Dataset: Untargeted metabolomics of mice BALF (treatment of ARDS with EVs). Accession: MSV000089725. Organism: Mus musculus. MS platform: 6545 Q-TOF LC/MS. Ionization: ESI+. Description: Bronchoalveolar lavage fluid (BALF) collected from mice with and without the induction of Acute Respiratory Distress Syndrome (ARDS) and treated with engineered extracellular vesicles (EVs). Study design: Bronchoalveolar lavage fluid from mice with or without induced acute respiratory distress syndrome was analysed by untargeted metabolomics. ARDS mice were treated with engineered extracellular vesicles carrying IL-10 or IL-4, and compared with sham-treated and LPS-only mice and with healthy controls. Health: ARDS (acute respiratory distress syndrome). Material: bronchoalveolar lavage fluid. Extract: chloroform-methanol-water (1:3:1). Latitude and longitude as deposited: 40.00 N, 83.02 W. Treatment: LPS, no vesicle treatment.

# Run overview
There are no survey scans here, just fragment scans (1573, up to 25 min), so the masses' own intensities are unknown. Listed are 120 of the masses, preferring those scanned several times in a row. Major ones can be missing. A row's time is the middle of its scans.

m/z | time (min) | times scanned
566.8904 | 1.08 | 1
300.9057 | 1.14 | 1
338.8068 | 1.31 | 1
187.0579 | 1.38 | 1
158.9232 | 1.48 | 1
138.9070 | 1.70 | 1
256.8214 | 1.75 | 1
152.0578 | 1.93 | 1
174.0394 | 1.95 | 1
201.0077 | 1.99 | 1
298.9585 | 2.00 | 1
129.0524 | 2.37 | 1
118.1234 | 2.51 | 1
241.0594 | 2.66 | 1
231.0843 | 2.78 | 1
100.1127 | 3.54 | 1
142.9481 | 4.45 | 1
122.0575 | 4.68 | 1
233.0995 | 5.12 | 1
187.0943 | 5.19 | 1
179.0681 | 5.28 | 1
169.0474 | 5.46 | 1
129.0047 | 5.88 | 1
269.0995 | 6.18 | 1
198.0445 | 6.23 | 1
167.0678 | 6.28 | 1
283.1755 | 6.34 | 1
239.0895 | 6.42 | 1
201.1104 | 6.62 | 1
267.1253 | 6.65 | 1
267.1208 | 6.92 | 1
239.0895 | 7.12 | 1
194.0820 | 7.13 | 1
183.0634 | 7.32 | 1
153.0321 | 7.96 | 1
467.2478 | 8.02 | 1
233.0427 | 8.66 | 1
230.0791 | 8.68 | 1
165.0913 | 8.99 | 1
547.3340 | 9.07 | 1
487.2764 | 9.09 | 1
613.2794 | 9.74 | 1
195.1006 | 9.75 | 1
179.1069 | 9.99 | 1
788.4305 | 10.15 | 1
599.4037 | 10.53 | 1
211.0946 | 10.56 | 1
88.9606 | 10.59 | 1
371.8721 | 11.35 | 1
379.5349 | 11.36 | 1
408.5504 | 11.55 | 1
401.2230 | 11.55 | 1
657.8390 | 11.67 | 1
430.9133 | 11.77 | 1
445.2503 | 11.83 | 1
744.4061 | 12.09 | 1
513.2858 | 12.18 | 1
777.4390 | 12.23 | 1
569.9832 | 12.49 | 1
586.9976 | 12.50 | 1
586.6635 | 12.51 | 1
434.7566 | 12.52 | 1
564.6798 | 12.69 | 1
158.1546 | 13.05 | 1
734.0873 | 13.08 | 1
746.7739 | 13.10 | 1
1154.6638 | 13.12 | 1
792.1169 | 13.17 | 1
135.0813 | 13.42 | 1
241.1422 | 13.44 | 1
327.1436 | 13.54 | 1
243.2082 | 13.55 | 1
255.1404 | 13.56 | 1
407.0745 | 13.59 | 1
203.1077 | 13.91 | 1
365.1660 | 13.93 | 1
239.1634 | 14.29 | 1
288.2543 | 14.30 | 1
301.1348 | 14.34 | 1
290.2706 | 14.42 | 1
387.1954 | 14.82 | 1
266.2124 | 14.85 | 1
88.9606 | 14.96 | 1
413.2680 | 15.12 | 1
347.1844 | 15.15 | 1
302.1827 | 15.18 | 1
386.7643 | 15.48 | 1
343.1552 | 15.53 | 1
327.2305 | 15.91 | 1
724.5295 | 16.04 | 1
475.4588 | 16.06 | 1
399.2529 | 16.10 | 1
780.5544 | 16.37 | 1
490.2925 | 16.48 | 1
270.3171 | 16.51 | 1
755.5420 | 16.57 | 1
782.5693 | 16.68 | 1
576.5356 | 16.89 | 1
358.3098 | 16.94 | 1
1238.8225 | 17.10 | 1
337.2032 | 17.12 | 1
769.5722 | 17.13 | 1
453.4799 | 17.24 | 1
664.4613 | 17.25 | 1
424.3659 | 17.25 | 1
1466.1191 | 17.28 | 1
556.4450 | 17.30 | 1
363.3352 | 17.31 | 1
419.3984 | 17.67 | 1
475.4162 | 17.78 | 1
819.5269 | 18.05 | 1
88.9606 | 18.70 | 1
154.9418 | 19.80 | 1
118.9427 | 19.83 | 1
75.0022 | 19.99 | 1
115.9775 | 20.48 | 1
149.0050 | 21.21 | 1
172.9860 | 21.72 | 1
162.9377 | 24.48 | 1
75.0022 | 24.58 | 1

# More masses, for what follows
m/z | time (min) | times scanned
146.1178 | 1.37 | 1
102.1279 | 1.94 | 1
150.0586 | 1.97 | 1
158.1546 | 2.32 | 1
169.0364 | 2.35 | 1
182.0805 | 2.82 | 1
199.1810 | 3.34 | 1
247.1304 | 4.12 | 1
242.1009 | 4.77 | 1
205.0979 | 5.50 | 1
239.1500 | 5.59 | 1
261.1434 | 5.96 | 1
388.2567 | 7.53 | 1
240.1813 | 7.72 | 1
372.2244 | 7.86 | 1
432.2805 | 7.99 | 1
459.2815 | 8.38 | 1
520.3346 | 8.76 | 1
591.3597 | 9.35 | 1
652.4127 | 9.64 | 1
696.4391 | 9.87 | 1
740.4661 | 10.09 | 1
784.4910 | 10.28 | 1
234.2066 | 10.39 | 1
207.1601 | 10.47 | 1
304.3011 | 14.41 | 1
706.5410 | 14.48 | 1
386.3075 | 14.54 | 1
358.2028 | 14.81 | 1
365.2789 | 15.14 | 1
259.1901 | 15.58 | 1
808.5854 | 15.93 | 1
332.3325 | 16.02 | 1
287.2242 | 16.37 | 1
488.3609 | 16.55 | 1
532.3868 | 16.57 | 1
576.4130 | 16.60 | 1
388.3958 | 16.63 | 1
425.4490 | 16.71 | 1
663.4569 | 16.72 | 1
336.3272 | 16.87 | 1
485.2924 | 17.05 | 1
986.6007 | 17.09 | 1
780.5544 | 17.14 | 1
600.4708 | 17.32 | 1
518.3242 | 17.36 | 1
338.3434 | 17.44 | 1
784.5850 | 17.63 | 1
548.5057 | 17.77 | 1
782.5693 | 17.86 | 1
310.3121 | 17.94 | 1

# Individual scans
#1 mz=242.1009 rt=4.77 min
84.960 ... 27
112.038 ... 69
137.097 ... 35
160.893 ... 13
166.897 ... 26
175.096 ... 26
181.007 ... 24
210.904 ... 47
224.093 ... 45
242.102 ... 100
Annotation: [M+Na]+ of C9H17NO5; best candidate, uncertain: pantothenic acid, CC(C)(CO)C(O)C(=O)NCCC(=O)O.

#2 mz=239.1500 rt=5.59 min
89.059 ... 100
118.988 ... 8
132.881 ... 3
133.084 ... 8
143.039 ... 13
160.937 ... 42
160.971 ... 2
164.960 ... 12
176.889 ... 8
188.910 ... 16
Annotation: Tentatively pentaethylene glycol, OCCOCCOCCOCCOCCO or a related isomer (C10H22O6, [M+H]+). A better scan would help confirm this. Confidence 0.65.
Peak assignments: m/z 89.059 C4H9O2+
Ranked candidates for C10H22O6 [M+H]+: 0.28 pentaethylene glycol, OCCOCCOCCOCCOCCO; 0.72 none of these

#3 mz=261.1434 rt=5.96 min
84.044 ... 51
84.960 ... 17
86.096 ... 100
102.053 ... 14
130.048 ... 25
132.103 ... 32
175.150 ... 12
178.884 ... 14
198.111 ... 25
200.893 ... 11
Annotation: Tentatively gamma-Glutamylleucine, CC(C)CC(NC(=O)CCC(N)C(=O)O)C(=O)O or a related isomer (C11H20N2O5, [M+H]+). Confidence 0.53. Likely class: Carboxylic acids and derivatives. A better scan would help confirm this.
Peak assignments: m/z 84.044 C4H6NO+; m/z 86.096 C5H12N+; m/z 132.103 C6H14NO2+; m/z 198.111 C10H16NO3+ (CH5NO2 lost)
Ranked candidates for C11H20N2O5 [M+H]+: 0.31 gamma-Glutamylleucine, CC(C)CC(NC(=O)CCC(N)C(=O)O)C(=O)O; 0.27 gamma-Glu-Ile, CCC(C)C(NC(=O)CCC(N)C(=O)O)C(=O)O; 0.03 2-[[(4S)-4-amino-4-carboxybutanoyl]amino]hexanoic acid, CCCCC(NC(=O)CCC(N)C(=O)O)C(=O)O; 0.39 none of these

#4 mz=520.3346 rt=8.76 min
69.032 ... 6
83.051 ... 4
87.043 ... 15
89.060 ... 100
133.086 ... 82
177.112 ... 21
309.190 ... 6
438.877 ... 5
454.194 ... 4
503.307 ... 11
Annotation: undecaethylene glycol, OCCOCCOCCOCCOCCOCCOCCOCCOCCOCCOCCO; C22H46O12, [M+NH4]+. No standard was run. Confidence 0.93. Likely class: Organooxygen compounds.
Peak assignments: m/z 89.060 C4H9O2+; m/z 133.086 C6H13O3+; m/z 177.112 C8H17O4+; m/z 503.307 C22H47O12+ (NH3 lost)
Ranked candidates for C22H46O12 [M+NH4]+: 0.93 undecaethylene glycol, OCCOCCOCCOCCOCCOCCOCCOCCOCCOCCOCCO; 0.07 none of these

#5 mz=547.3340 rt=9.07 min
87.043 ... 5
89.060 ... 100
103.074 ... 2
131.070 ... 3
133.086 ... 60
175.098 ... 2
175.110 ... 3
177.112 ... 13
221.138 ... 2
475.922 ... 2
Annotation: [M+H]+ of C24H50O13; probably dodecaethylene glycol, OCCOCCOCCOCCOCCOCCOCCOCCOCCOCCOCCOCCO or a near isomer. Confidence 0.81. Likely class: Organooxygen compounds.
Peak assignments: m/z 87.043 C4H7O2+; m/z 89.060 C4H9O2+; m/z 133.086 C6H13O3+; m/z 177.112 C8H17O4+
Ranked candidates for C24H50O13 [M+H]+: 0.47 dodecaethylene glycol, OCCOCCOCCOCCOCCOCCOCCOCCOCCOCCOCCOCCO; 0.53 none of these

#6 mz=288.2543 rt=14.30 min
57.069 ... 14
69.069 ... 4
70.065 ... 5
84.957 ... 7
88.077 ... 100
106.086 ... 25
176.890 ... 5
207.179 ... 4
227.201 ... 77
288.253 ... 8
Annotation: Tentative: Lauryl diethanolamide (C16H33NO3, [M+H]+), C(=O)(CCCCCCCCCCC)N(CCO)CCO, or a close isomer. Branching and double-bond position are not determined by this spectrum. (Lipids and lipid-like molecules / Fatty Acyls).
Peak assignments: m/z 57.069 C4H9+; m/z 69.069 C5H9+; m/z 70.065 C4H8N+; m/z 88.077 C4H10NO+; m/z 106.086 C4H12NO2+; m/z 227.201 C14H27O2+ (C2H7NO lost); m/z 288.253 C16H34NO3+ (precursor)

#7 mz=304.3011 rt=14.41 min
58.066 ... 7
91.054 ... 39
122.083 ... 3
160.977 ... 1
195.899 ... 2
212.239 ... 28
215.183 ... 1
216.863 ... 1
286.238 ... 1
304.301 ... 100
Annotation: [M]+ of C21H38N: Benzododecinium, CCCCCCCCCCCC[N+](C)(C)Cc1ccccc1, or an isomer much like it. Confidence 0.95. Likely class: Benzene and substituted derivatives.
Peak assignments: m/z 58.066 C3H8N+; m/z 91.054 C7H7+; m/z 212.239 C14H30N+ (C7H8 lost); m/z 304.301 C21H38N+ (precursor)

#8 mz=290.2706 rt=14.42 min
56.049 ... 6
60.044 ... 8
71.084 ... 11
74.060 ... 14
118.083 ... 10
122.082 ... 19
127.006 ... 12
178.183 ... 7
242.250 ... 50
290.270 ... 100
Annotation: Tentatively N,N-bis(2-hydroxyethyl)dodecan-1-amine oxide, CCCCCCCCCCCC[N+]([O-])(CCO)CCO or a related isomer (C16H35NO3, [M+H]+). Confidence 0.62. Likely class: Organonitrogen compounds. A better scan would help confirm this.
Peak assignments: m/z 56.049 C3H6N+; m/z 60.044 C2H6NO+; m/z 74.060 C3H8NO+; m/z 122.082 C4H12NO3+; m/z 242.250 C15H32NO+ (CH4O2 lost); m/z 290.270 C16H36NO3+ (precursor)

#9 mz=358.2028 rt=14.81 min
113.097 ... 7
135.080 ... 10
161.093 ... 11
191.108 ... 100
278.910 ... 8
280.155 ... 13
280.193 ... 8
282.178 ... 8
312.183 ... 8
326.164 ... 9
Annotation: [M+NH4]+ of C21H24O4; best candidate, uncertain: Bisphenol A diglycidyl ether, CC(C)(c1ccc(OCC2CO2)cc1)c1ccc(OCC2CO2)cc1. Confidence 0.68. Likely class: Benzene and substituted derivatives.
Peak assignments: m/z 113.097 C7H13O+; m/z 135.080 C9H11O+; m/z 191.108 C12H15O2+; m/z 280.155 C15H22NO4+ (C6H6 lost)
Ranked candidates for C21H24O4 [M+NH4]+: 0.68 Bisphenol A diglycidyl ether, CC(C)(c1ccc(OCC2CO2)cc1)c1ccc(OCC2CO2)cc1; 0.04 CC(C)(c1ccc(OCC2CO2)cc1)c1ccc(OC2COC2)cc1; 0.03 CC1(Oc2ccc(C(C)(C)c3ccc(OC4(C)CO4)cc3)cc2)CO1; 0.25 none of these

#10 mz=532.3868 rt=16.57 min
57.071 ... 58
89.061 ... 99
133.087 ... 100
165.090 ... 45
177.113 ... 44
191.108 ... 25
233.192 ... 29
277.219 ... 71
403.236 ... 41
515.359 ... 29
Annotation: Likely CC(C)(C)CC(C)(C)c1ccc(OCCOCCOCCOCCOCCOCCOCCO)cc1 (C28H50O8, [M+NH4]+). Confidence 0.74. Likely class: Benzene and substituted derivatives.
Peak assignments: m/z 57.071 C4H9+; m/z 165.090 C10H13O2+; m/z 191.108 C12H15O2+; m/z 277.219 C18H29O2+; m/z 403.236 C20H35O8+; m/z 515.359 C28H51O8+ (NH3 lost)
Ranked candidates for C28H50O8 [M+NH4]+: 0.74 CC(C)(C)CC(C)(C)c1ccc(OCCOCCOCCOCCOCCOCCOCCO)cc1; 0.26 none of these

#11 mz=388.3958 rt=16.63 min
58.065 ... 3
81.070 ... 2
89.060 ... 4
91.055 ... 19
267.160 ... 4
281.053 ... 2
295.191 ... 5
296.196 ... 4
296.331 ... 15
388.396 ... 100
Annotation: [M]+ of C27H50N; probably N-Benzyldimethylstearyl ammonium, CCCCCCCCCCCCCCCCCC[N+](C)(C)Cc1ccccc1 or a near isomer. Confidence 0.88. Likely class: Benzene and substituted derivatives.
Peak assignments: m/z 58.065 C3H8N+; m/z 81.070 C6H9+; m/z 91.055 C7H7+; m/z 296.331 C20H42N+ (C7H8 lost); m/z 388.396 C27H50N+ (precursor)
Ranked candidates for C27H50N [M]+: 0.39 N-Benzyldimethylstearyl ammonium, CCCCCCCCCCCCCCCCCC[N+](C)(C)Cc1ccccc1; 0.61 none of these

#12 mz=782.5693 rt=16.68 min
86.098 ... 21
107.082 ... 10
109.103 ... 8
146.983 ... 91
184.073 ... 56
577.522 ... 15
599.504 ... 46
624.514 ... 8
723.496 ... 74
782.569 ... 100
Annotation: [M+Na]+ of PC 34:1, C42H82NO8P. Confidence 0.92.
Peak assignments: m/z 86.098 C5H12N+; m/z 146.983 C2H5NaO4P+; m/z 723.496 C39H73NaO8P+ (C3H9N lost); m/z 782.569 C42H82NNaO8P+ (precursor)

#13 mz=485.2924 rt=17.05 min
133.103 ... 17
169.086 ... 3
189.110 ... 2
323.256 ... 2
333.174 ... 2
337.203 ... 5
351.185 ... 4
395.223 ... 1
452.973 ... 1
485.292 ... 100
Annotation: Likely CCCc1ccc(C2OC(C(O)CO)C3OC(c4ccc(CCC)cc4)OC(CCC)C3O2)cc1 (C29H40O6, [M+H]+). Confidence 0.77.
Peak assignments: m/z 133.103 C10H13+; m/z 169.086 C9H13O3+; m/z 323.256 C20H35O3+; m/z 337.203 C19H29O5+; m/z 395.223 C25H31O4+ (C4H10O2 lost); m/z 485.292 C29H41O6+ (precursor)
Ranked candidates for C29H40O6 [M+H]+: 0.77 CCCc1ccc(C2OC(C(O)CO)C3OC(c4ccc(CCC)cc4)OC(CCC)C3O2)cc1; 0.23 none of these

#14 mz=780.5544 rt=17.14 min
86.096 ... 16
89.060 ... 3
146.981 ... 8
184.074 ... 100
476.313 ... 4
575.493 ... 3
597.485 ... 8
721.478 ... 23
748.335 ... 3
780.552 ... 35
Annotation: Likely the lipid PC 36:5 (C44H78NO8P, [M+H]+). Confidence 0.80.
Peak assignments: m/z 86.096 C5H12N+; m/z 184.074 C5H15NO4P+; m/z 721.478 C41H70O8P+ (C3H9N lost); m/z 780.552 C44H79NO8P+ (precursor)

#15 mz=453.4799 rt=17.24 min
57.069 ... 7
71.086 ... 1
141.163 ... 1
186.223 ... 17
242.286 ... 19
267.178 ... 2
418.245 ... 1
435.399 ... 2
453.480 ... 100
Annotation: Tentatively 1-dodecyl-3-hexadecylurea, CCCCCCCCCCCCCCCCNC(=O)NCCCCCCCCCCCC or a related isomer (C29H60N2O, [M+H]+). Confidence 0.55. Likely class: Organic carbonic acids and derivatives.
Peak assignments: m/z 57.069 C4H9+; m/z 141.163 C10H21+; m/z 186.223 C12H28N+; m/z 242.286 C16H36N+; m/z 453.480 C29H61N2O+ (precursor)

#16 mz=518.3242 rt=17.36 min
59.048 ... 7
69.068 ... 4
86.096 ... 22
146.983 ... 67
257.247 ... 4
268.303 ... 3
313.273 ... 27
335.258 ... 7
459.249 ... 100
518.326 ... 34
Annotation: Tentatively the lipid LPC 16:0 (C24H50NO7P, [M+Na]+). Confidence 0.69.
Peak assignments: m/z 59.048 C3H7O+; m/z 86.096 C5H12N+; m/z 146.983 C2H5NaO4P+; m/z 313.273 C19H37O3+; m/z 459.249 C21H41NaO7P+ (C3H9N lost); m/z 518.326 C24H50NNaO7P+ (precursor)

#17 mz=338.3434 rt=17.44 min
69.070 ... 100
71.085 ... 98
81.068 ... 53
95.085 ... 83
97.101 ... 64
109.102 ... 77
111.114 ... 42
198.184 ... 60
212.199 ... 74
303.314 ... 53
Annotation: Tentatively the lipid FA 22:1 amide (C22H43NO, [M+H]+).

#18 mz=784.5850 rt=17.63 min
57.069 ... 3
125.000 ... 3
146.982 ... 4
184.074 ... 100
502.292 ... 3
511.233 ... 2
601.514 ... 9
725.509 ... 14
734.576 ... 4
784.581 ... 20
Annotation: [M+H]+ of PC 36:3, C44H82NO8P. Confidence 0.93.
Peak assignments: m/z 184.074 C5H15NO4P+; m/z 725.509 C41H74O8P+ (C3H9N lost); m/z 784.581 C44H83NO8P+ (precursor)

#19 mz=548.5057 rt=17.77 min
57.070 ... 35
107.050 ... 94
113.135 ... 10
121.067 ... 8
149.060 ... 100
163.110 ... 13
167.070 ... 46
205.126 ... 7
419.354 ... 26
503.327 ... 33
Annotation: Tentatively Irganox 1076, CCCCCCCCCCCCCCCCCCOC(=O)CCc1cc(C(C)(C)C)c(O)c(C(C)(C)C)c1 or a related isomer (C35H62O3, [M+NH4]+). Confidence 0.66. Likely class: Fatty Acyls.
Peak assignments: m/z 57.070 C4H9+; m/z 107.050 C7H7O+; m/z 149.060 C9H9O2+; m/z 167.070 C9H11O3+; m/z 419.354 C27H47O3+

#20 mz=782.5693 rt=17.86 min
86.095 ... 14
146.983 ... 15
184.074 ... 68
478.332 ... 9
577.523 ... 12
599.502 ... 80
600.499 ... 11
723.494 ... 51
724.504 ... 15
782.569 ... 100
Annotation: Likely the lipid PC O-34:2;O (C42H82NO8P, [M+Na]+). Confidence 0.75.
Peak assignments: m/z 86.095 C5H12N+; m/z 146.983 C2H5NaO4P+; m/z 478.332 C24H49NO6P+; m/z 600.499 C36H67NNaO4+; m/z 723.494 C39H73NaO8P+ (C3H9N lost); m/z 782.569 C42H82NNaO8P+ (precursor)

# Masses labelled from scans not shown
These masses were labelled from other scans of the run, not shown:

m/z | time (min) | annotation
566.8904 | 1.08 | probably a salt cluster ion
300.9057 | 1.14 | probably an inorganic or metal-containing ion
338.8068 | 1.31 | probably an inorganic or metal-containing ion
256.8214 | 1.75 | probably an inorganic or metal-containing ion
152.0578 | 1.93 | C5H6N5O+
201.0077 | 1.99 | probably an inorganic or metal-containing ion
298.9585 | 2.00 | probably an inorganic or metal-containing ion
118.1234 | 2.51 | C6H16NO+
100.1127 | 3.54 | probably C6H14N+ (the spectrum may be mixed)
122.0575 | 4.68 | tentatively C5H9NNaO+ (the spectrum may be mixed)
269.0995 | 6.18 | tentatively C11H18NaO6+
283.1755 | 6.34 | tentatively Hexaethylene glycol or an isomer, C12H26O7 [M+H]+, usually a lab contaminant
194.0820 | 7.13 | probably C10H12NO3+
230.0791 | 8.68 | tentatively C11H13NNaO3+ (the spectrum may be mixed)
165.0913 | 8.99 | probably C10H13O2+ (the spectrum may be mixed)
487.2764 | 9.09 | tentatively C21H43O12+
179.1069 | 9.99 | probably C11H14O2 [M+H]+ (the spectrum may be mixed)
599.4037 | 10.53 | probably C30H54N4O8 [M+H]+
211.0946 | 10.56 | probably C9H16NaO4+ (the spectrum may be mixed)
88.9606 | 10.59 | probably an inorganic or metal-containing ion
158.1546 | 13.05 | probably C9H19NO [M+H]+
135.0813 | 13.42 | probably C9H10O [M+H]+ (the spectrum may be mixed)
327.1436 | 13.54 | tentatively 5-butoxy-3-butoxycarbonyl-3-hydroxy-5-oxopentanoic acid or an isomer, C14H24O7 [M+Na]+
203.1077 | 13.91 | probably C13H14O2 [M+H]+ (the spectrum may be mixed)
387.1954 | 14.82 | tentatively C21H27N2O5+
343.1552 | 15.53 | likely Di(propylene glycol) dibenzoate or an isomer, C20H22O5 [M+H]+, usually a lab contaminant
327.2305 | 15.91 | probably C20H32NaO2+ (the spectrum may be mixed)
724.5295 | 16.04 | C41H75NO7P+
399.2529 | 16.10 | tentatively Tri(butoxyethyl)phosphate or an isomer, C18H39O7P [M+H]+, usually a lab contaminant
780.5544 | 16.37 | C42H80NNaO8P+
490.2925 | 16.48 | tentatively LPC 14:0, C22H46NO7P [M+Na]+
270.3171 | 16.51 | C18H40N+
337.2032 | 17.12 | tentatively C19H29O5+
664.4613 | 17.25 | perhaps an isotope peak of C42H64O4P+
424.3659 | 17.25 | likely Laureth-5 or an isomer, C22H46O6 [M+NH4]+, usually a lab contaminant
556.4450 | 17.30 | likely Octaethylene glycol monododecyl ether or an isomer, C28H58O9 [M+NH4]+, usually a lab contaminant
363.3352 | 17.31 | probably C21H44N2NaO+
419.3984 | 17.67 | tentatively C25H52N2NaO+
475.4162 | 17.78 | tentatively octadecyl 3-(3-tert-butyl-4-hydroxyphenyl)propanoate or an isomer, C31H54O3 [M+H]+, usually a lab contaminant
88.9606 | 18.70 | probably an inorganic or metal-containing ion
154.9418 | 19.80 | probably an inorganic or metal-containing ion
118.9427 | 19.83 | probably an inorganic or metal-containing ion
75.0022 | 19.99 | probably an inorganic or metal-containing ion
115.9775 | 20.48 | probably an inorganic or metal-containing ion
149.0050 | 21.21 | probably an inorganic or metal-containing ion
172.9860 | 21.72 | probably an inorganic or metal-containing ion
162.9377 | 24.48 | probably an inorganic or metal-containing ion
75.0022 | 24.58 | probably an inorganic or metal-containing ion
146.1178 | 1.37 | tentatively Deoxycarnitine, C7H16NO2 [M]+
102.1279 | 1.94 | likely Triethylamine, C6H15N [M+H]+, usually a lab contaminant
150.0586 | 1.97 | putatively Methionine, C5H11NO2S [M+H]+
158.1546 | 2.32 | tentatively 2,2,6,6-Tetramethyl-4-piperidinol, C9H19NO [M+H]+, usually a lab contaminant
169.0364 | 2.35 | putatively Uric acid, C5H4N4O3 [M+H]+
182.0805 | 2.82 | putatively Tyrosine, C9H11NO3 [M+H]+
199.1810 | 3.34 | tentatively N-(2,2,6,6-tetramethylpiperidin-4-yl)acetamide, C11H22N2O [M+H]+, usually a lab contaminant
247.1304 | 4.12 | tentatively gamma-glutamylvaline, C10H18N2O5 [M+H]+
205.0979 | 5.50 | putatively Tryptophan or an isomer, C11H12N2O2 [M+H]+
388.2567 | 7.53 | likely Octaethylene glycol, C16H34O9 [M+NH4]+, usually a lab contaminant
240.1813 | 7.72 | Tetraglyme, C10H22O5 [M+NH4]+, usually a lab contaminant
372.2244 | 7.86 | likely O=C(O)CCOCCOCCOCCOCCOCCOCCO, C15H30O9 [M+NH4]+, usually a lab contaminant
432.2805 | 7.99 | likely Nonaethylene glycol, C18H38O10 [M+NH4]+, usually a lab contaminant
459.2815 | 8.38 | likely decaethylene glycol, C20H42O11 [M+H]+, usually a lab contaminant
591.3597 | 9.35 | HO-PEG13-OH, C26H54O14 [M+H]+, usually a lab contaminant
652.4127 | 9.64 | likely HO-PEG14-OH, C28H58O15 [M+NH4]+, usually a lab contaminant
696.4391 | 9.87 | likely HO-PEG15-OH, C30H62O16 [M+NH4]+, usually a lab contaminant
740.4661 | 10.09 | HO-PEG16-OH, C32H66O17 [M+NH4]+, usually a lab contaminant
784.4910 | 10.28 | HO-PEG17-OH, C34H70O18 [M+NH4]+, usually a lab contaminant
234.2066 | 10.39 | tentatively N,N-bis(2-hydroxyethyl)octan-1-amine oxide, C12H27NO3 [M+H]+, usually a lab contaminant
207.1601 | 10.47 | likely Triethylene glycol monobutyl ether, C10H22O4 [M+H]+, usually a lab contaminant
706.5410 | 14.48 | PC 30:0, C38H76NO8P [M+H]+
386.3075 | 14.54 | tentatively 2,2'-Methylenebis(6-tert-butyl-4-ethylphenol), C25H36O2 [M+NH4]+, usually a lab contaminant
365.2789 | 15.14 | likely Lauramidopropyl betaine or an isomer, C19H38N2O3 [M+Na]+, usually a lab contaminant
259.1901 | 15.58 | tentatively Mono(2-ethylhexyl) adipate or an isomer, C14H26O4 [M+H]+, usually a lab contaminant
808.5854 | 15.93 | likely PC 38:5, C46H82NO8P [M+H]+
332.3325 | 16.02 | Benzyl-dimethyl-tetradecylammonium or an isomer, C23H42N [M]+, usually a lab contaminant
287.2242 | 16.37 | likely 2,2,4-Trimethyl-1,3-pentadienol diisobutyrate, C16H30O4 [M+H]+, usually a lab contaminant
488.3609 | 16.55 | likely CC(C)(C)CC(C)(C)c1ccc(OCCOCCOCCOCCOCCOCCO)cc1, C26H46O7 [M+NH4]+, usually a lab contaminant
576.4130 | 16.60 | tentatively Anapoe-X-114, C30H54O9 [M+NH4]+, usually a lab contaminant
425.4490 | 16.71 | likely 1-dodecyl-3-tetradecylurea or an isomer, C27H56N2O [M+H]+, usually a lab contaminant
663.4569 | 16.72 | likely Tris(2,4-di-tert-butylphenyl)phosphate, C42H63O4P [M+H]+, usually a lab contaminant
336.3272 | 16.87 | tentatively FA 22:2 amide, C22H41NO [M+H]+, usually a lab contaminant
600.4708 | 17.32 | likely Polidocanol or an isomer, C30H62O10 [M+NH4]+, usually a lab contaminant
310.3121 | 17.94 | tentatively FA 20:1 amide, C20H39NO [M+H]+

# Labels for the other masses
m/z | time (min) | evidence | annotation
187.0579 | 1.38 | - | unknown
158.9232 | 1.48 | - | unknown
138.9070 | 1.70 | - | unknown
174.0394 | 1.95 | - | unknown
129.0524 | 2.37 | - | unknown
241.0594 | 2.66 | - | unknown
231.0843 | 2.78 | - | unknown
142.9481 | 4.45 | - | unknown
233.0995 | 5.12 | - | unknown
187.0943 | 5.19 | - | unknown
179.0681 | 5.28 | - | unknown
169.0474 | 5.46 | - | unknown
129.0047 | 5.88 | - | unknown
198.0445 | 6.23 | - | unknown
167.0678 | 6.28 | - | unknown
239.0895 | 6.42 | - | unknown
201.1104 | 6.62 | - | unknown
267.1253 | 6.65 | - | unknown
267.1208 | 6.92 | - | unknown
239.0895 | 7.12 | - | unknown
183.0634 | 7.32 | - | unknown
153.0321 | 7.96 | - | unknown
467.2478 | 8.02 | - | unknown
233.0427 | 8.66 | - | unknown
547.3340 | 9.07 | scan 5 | likely dodecaethylene glycol or an isomer, C24H50O13 [M+H]+, usually a lab contaminant
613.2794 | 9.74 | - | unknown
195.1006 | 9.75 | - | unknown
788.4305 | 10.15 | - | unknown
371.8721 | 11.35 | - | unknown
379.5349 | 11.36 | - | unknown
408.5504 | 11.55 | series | probably an ethoxylated polymer, in a series 44.026 Da apart in neutral mass
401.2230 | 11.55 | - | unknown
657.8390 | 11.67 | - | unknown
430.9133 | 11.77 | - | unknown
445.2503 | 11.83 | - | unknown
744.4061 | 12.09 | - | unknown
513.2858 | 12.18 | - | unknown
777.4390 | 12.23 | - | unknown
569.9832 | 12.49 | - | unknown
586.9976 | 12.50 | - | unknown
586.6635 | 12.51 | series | probably an ethoxylated polymer, in a series 44.026 Da apart in neutral mass
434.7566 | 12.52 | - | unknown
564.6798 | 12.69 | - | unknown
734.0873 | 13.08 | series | probably an ethoxylated polymer, in a series 44.026 Da apart in neutral mass
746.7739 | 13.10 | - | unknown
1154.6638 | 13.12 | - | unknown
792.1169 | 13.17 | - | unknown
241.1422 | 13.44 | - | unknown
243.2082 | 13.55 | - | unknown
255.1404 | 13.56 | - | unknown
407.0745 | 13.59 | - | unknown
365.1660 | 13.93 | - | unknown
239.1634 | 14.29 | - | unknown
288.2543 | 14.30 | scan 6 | tentatively Lauryl diethanolamide or an isomer, C16H33NO3 [M+H]+, usually a lab contaminant
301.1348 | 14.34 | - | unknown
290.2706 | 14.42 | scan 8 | tentatively N,N-bis(2-hydroxyethyl)dodecan-1-amine oxide or an isomer, C16H35NO3 [M+H]+, usually a lab contaminant
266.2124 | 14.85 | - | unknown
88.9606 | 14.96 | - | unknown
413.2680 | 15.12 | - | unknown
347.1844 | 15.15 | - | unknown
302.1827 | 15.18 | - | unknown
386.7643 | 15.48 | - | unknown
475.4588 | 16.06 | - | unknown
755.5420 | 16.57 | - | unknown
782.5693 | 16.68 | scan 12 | PC 34:1, C42H82NO8P [M+Na]+
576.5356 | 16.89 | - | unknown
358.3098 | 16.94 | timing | probably [M+Na]+ of the molecule that gives 336.3272 (tentatively FA 22:2 amide), usually a lab contaminant
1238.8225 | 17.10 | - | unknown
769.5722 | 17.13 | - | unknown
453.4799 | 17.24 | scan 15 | tentatively 1-dodecyl-3-hexadecylurea or an isomer, C29H60N2O [M+H]+, usually a lab contaminant
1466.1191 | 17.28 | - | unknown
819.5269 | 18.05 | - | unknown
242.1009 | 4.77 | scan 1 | tentatively pantothenic acid, C9H17NO5 [M+Na]+
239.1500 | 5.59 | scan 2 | tentatively pentaethylene glycol or an isomer, C10H22O6 [M+H]+, usually a lab contaminant
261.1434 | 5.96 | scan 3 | tentatively gamma-Glutamylleucine or an isomer, C11H20N2O5 [M+H]+
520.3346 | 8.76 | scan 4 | undecaethylene glycol, C22H46O12 [M+NH4]+, usually a lab contaminant
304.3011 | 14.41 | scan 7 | Benzododecinium or an isomer, C21H38N [M]+, usually a lab contaminant
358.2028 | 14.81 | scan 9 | tentatively Bisphenol A diglycidyl ether, C21H24O4 [M+NH4]+, usually a lab contaminant
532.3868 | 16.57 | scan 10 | likely CC(C)(C)CC(C)(C)c1ccc(OCCOCCOCCOCCOCCOCCOCCO)cc1, C28H50O8 [M+NH4]+, usually a lab contaminant
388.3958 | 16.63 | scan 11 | likely N-Benzyldimethylstearyl ammonium or an isomer, C27H50N [M]+, usually a lab contaminant
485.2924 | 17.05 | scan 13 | likely CCCc1ccc(C2OC(C(O)CO)C3OC(c4ccc(CCC)cc4)OC(CCC)C3O2)cc1, C29H40O6 [M+H]+
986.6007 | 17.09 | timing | probably [2M+NH4]+ of the molecule that gives 485.2924 (C29H40O6)
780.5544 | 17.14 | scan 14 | likely PC 36:5, C44H78NO8P [M+H]+
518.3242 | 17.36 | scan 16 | tentatively LPC 16:0, C24H50NO7P [M+Na]+
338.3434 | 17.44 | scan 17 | tentatively FA 22:1 amide, C22H43NO [M+H]+, usually a lab contaminant
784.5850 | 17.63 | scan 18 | PC 36:3, C44H82NO8P [M+H]+
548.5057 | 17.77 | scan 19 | tentatively Irganox 1076 or an isomer, C35H62O3 [M+NH4]+, usually a lab contaminant
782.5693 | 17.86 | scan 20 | likely PC O-34:2;O, C42H82NO8P [M+Na]+

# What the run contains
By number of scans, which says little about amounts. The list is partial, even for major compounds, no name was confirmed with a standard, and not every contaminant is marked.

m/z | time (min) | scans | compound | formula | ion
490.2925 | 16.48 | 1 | tentatively LPC 14:0 | C22H46NO7P | [M+Na]+
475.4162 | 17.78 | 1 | tentatively octadecyl 3-(3-tert-butyl-4-hydroxyphenyl)propanoate or an isomer, usually a lab contaminant | C31H54O3 | [M+H]+
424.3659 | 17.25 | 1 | likely Laureth-5 or an isomer, usually a lab contaminant | C22H46O6 | [M+NH4]+
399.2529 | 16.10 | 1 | tentatively Tri(butoxyethyl)phosphate or an isomer, usually a lab contaminant | C18H39O7P | [M+H]+
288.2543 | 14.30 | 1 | tentatively Lauryl diethanolamide or an isomer, usually a lab contaminant | C16H33NO3 | [M+H]+
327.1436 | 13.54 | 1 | tentatively 5-butoxy-3-butoxycarbonyl-3-hydroxy-5-oxopentanoic acid or an isomer | C14H24O7 | [M+Na]+
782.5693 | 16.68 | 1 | PC 34:1 | C42H82NO8P | [M+Na]+
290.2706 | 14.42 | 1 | tentatively N,N-bis(2-hydroxyethyl)dodecan-1-amine oxide or an isomer, usually a lab contaminant | C16H35NO3 | [M+H]+
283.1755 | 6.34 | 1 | tentatively Hexaethylene glycol or an isomer, usually a lab contaminant | C12H26O7 | [M+H]+
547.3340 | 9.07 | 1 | likely dodecaethylene glycol or an isomer, usually a lab contaminant | C24H50O13 | [M+H]+
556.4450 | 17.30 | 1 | likely Octaethylene glycol monododecyl ether or an isomer, usually a lab contaminant | C28H58O9 | [M+NH4]+
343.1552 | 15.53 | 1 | likely Di(propylene glycol) dibenzoate or an isomer, usually a lab contaminant | C20H22O5 | [M+H]+
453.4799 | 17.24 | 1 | tentatively 1-dodecyl-3-hexadecylurea or an isomer, usually a lab contaminant | C29H60N2O | [M+H]+
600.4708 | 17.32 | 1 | likely Polidocanol or an isomer, usually a lab contaminant | C30H62O10 | [M+NH4]+
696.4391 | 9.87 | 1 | likely HO-PEG15-OH, usually a lab contaminant | C30H62O16 | [M+NH4]+
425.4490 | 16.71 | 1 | likely 1-dodecyl-3-tetradecylurea or an isomer, usually a lab contaminant | C27H56N2O | [M+H]+
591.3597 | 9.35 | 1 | HO-PEG13-OH, usually a lab contaminant | C26H54O14 | [M+H]+
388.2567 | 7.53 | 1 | likely Octaethylene glycol, usually a lab contaminant | C16H34O9 | [M+NH4]+
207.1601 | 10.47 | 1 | likely Triethylene glycol monobutyl ether, usually a lab contaminant | C10H22O4 | [M+H]+
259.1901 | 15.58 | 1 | tentatively Mono(2-ethylhexyl) adipate or an isomer, usually a lab contaminant | C14H26O4 | [M+H]+
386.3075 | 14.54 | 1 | tentatively 2,2'-Methylenebis(6-tert-butyl-4-ethylphenol), usually a lab contaminant | C25H36O2 | [M+NH4]+
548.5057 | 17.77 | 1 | tentatively Irganox 1076 or an isomer, usually a lab contaminant | C35H62O3 | [M+NH4]+
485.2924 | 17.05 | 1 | likely CCCc1ccc(C2OC(C(O)CO)C3OC(c4ccc(CCC)cc4)OC(CCC)C3O2)cc1 | C29H40O6 | [M+H]+
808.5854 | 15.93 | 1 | likely PC 38:5 | C46H82NO8P | [M+H]+
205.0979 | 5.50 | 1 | putatively Tryptophan or an isomer | C11H12N2O2 | [M+H]+
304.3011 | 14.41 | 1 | Benzododecinium or an isomer, usually a lab contaminant | C21H38N | [M]+
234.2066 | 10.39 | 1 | tentatively N,N-bis(2-hydroxyethyl)octan-1-amine oxide, usually a lab contaminant | C12H27NO3 | [M+H]+
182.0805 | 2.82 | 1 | putatively Tyrosine | C9H11NO3 | [M+H]+
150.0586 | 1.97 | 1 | putatively Methionine | C5H11NO2S | [M+H]+
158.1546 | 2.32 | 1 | tentatively 2,2,6,6-Tetramethyl-4-piperidinol, usually a lab contaminant | C9H19NO | [M+H]+
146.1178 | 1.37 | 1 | tentatively Deoxycarnitine | C7H16NO2 | [M]+
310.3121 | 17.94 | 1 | tentatively FA 20:1 amide | C20H39NO | [M+H]+
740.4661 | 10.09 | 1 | HO-PEG16-OH, usually a lab contaminant | C32H66O17 | [M+NH4]+
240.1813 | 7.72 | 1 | Tetraglyme, usually a lab contaminant | C10H22O5 | [M+NH4]+
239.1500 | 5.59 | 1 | tentatively pentaethylene glycol or an isomer, usually a lab contaminant | C10H22O6 | [M+H]+
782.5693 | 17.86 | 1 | likely PC O-34:2;O | C42H82NO8P | [M+Na]+
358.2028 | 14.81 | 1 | tentatively Bisphenol A diglycidyl ether, usually a lab contaminant | C21H24O4 | [M+NH4]+
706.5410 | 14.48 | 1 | PC 30:0 | C38H76NO8P | [M+H]+
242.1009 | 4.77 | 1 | tentatively pantothenic acid | C9H17NO5 | [M+Na]+
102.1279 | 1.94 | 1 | likely Triethylamine, usually a lab contaminant | C6H15N | [M+H]+
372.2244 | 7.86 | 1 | likely O=C(O)CCOCCOCCOCCOCCOCCOCCO, usually a lab contaminant | C15H30O9 | [M+NH4]+
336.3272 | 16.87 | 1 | tentatively FA 22:2 amide, usually a lab contaminant | C22H41NO | [M+H]+
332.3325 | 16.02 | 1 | Benzyl-dimethyl-tetradecylammonium or an isomer, usually a lab contaminant | C23H42N | [M]+
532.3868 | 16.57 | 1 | likely CC(C)(C)CC(C)(C)c1ccc(OCCOCCOCCOCCOCCOCCOCCO)cc1, usually a lab contaminant | C28H50O8 | [M+NH4]+
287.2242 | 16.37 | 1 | likely 2,2,4-Trimethyl-1,3-pentadienol diisobutyrate, usually a lab contaminant | C16H30O4 | [M+H]+
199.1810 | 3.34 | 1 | tentatively N-(2,2,6,6-tetramethylpiperidin-4-yl)acetamide, usually a lab contaminant | C11H22N2O | [M+H]+
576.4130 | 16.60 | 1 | tentatively Anapoe-X-114, usually a lab contaminant | C30H54O9 | [M+NH4]+
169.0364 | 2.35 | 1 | putatively Uric acid | C5H4N4O3 | [M+H]+
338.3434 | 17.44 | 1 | tentatively FA 22:1 amide, usually a lab contaminant | C22H43NO | [M+H]+
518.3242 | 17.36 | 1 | tentatively LPC 16:0 | C24H50NO7P | [M+Na]+
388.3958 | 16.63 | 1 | likely N-Benzyldimethylstearyl ammonium or an isomer, usually a lab contaminant | C27H50N | [M]+
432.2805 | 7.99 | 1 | likely Nonaethylene glycol, usually a lab contaminant | C18H38O10 | [M+NH4]+
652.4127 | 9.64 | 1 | likely HO-PEG14-OH, usually a lab contaminant | C28H58O15 | [M+NH4]+
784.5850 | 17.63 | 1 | PC 36:3 | C44H82NO8P | [M+H]+
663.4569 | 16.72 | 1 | likely Tris(2,4-di-tert-butylphenyl)phosphate, usually a lab contaminant | C42H63O4P | [M+H]+
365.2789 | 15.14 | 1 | likely Lauramidopropyl betaine or an isomer, usually a lab contaminant | C19H38N2O3 | [M+Na]+
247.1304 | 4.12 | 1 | tentatively gamma-glutamylvaline | C10H18N2O5 | [M+H]+
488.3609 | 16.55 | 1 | likely CC(C)(C)CC(C)(C)c1ccc(OCCOCCOCCOCCOCCOCCO)cc1, usually a lab contaminant | C26H46O7 | [M+NH4]+
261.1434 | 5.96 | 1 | tentatively gamma-Glutamylleucine or an isomer | C11H20N2O5 | [M+H]+
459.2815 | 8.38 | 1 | likely decaethylene glycol, usually a lab contaminant | C20H42O11 | [M+H]+
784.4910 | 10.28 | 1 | HO-PEG17-OH, usually a lab contaminant | C34H70O18 | [M+NH4]+
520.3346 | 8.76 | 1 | undecaethylene glycol, usually a lab contaminant | C22H46O12 | [M+NH4]+
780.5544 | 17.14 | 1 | likely PC 36:5 | C44H78NO8P | [M+H]+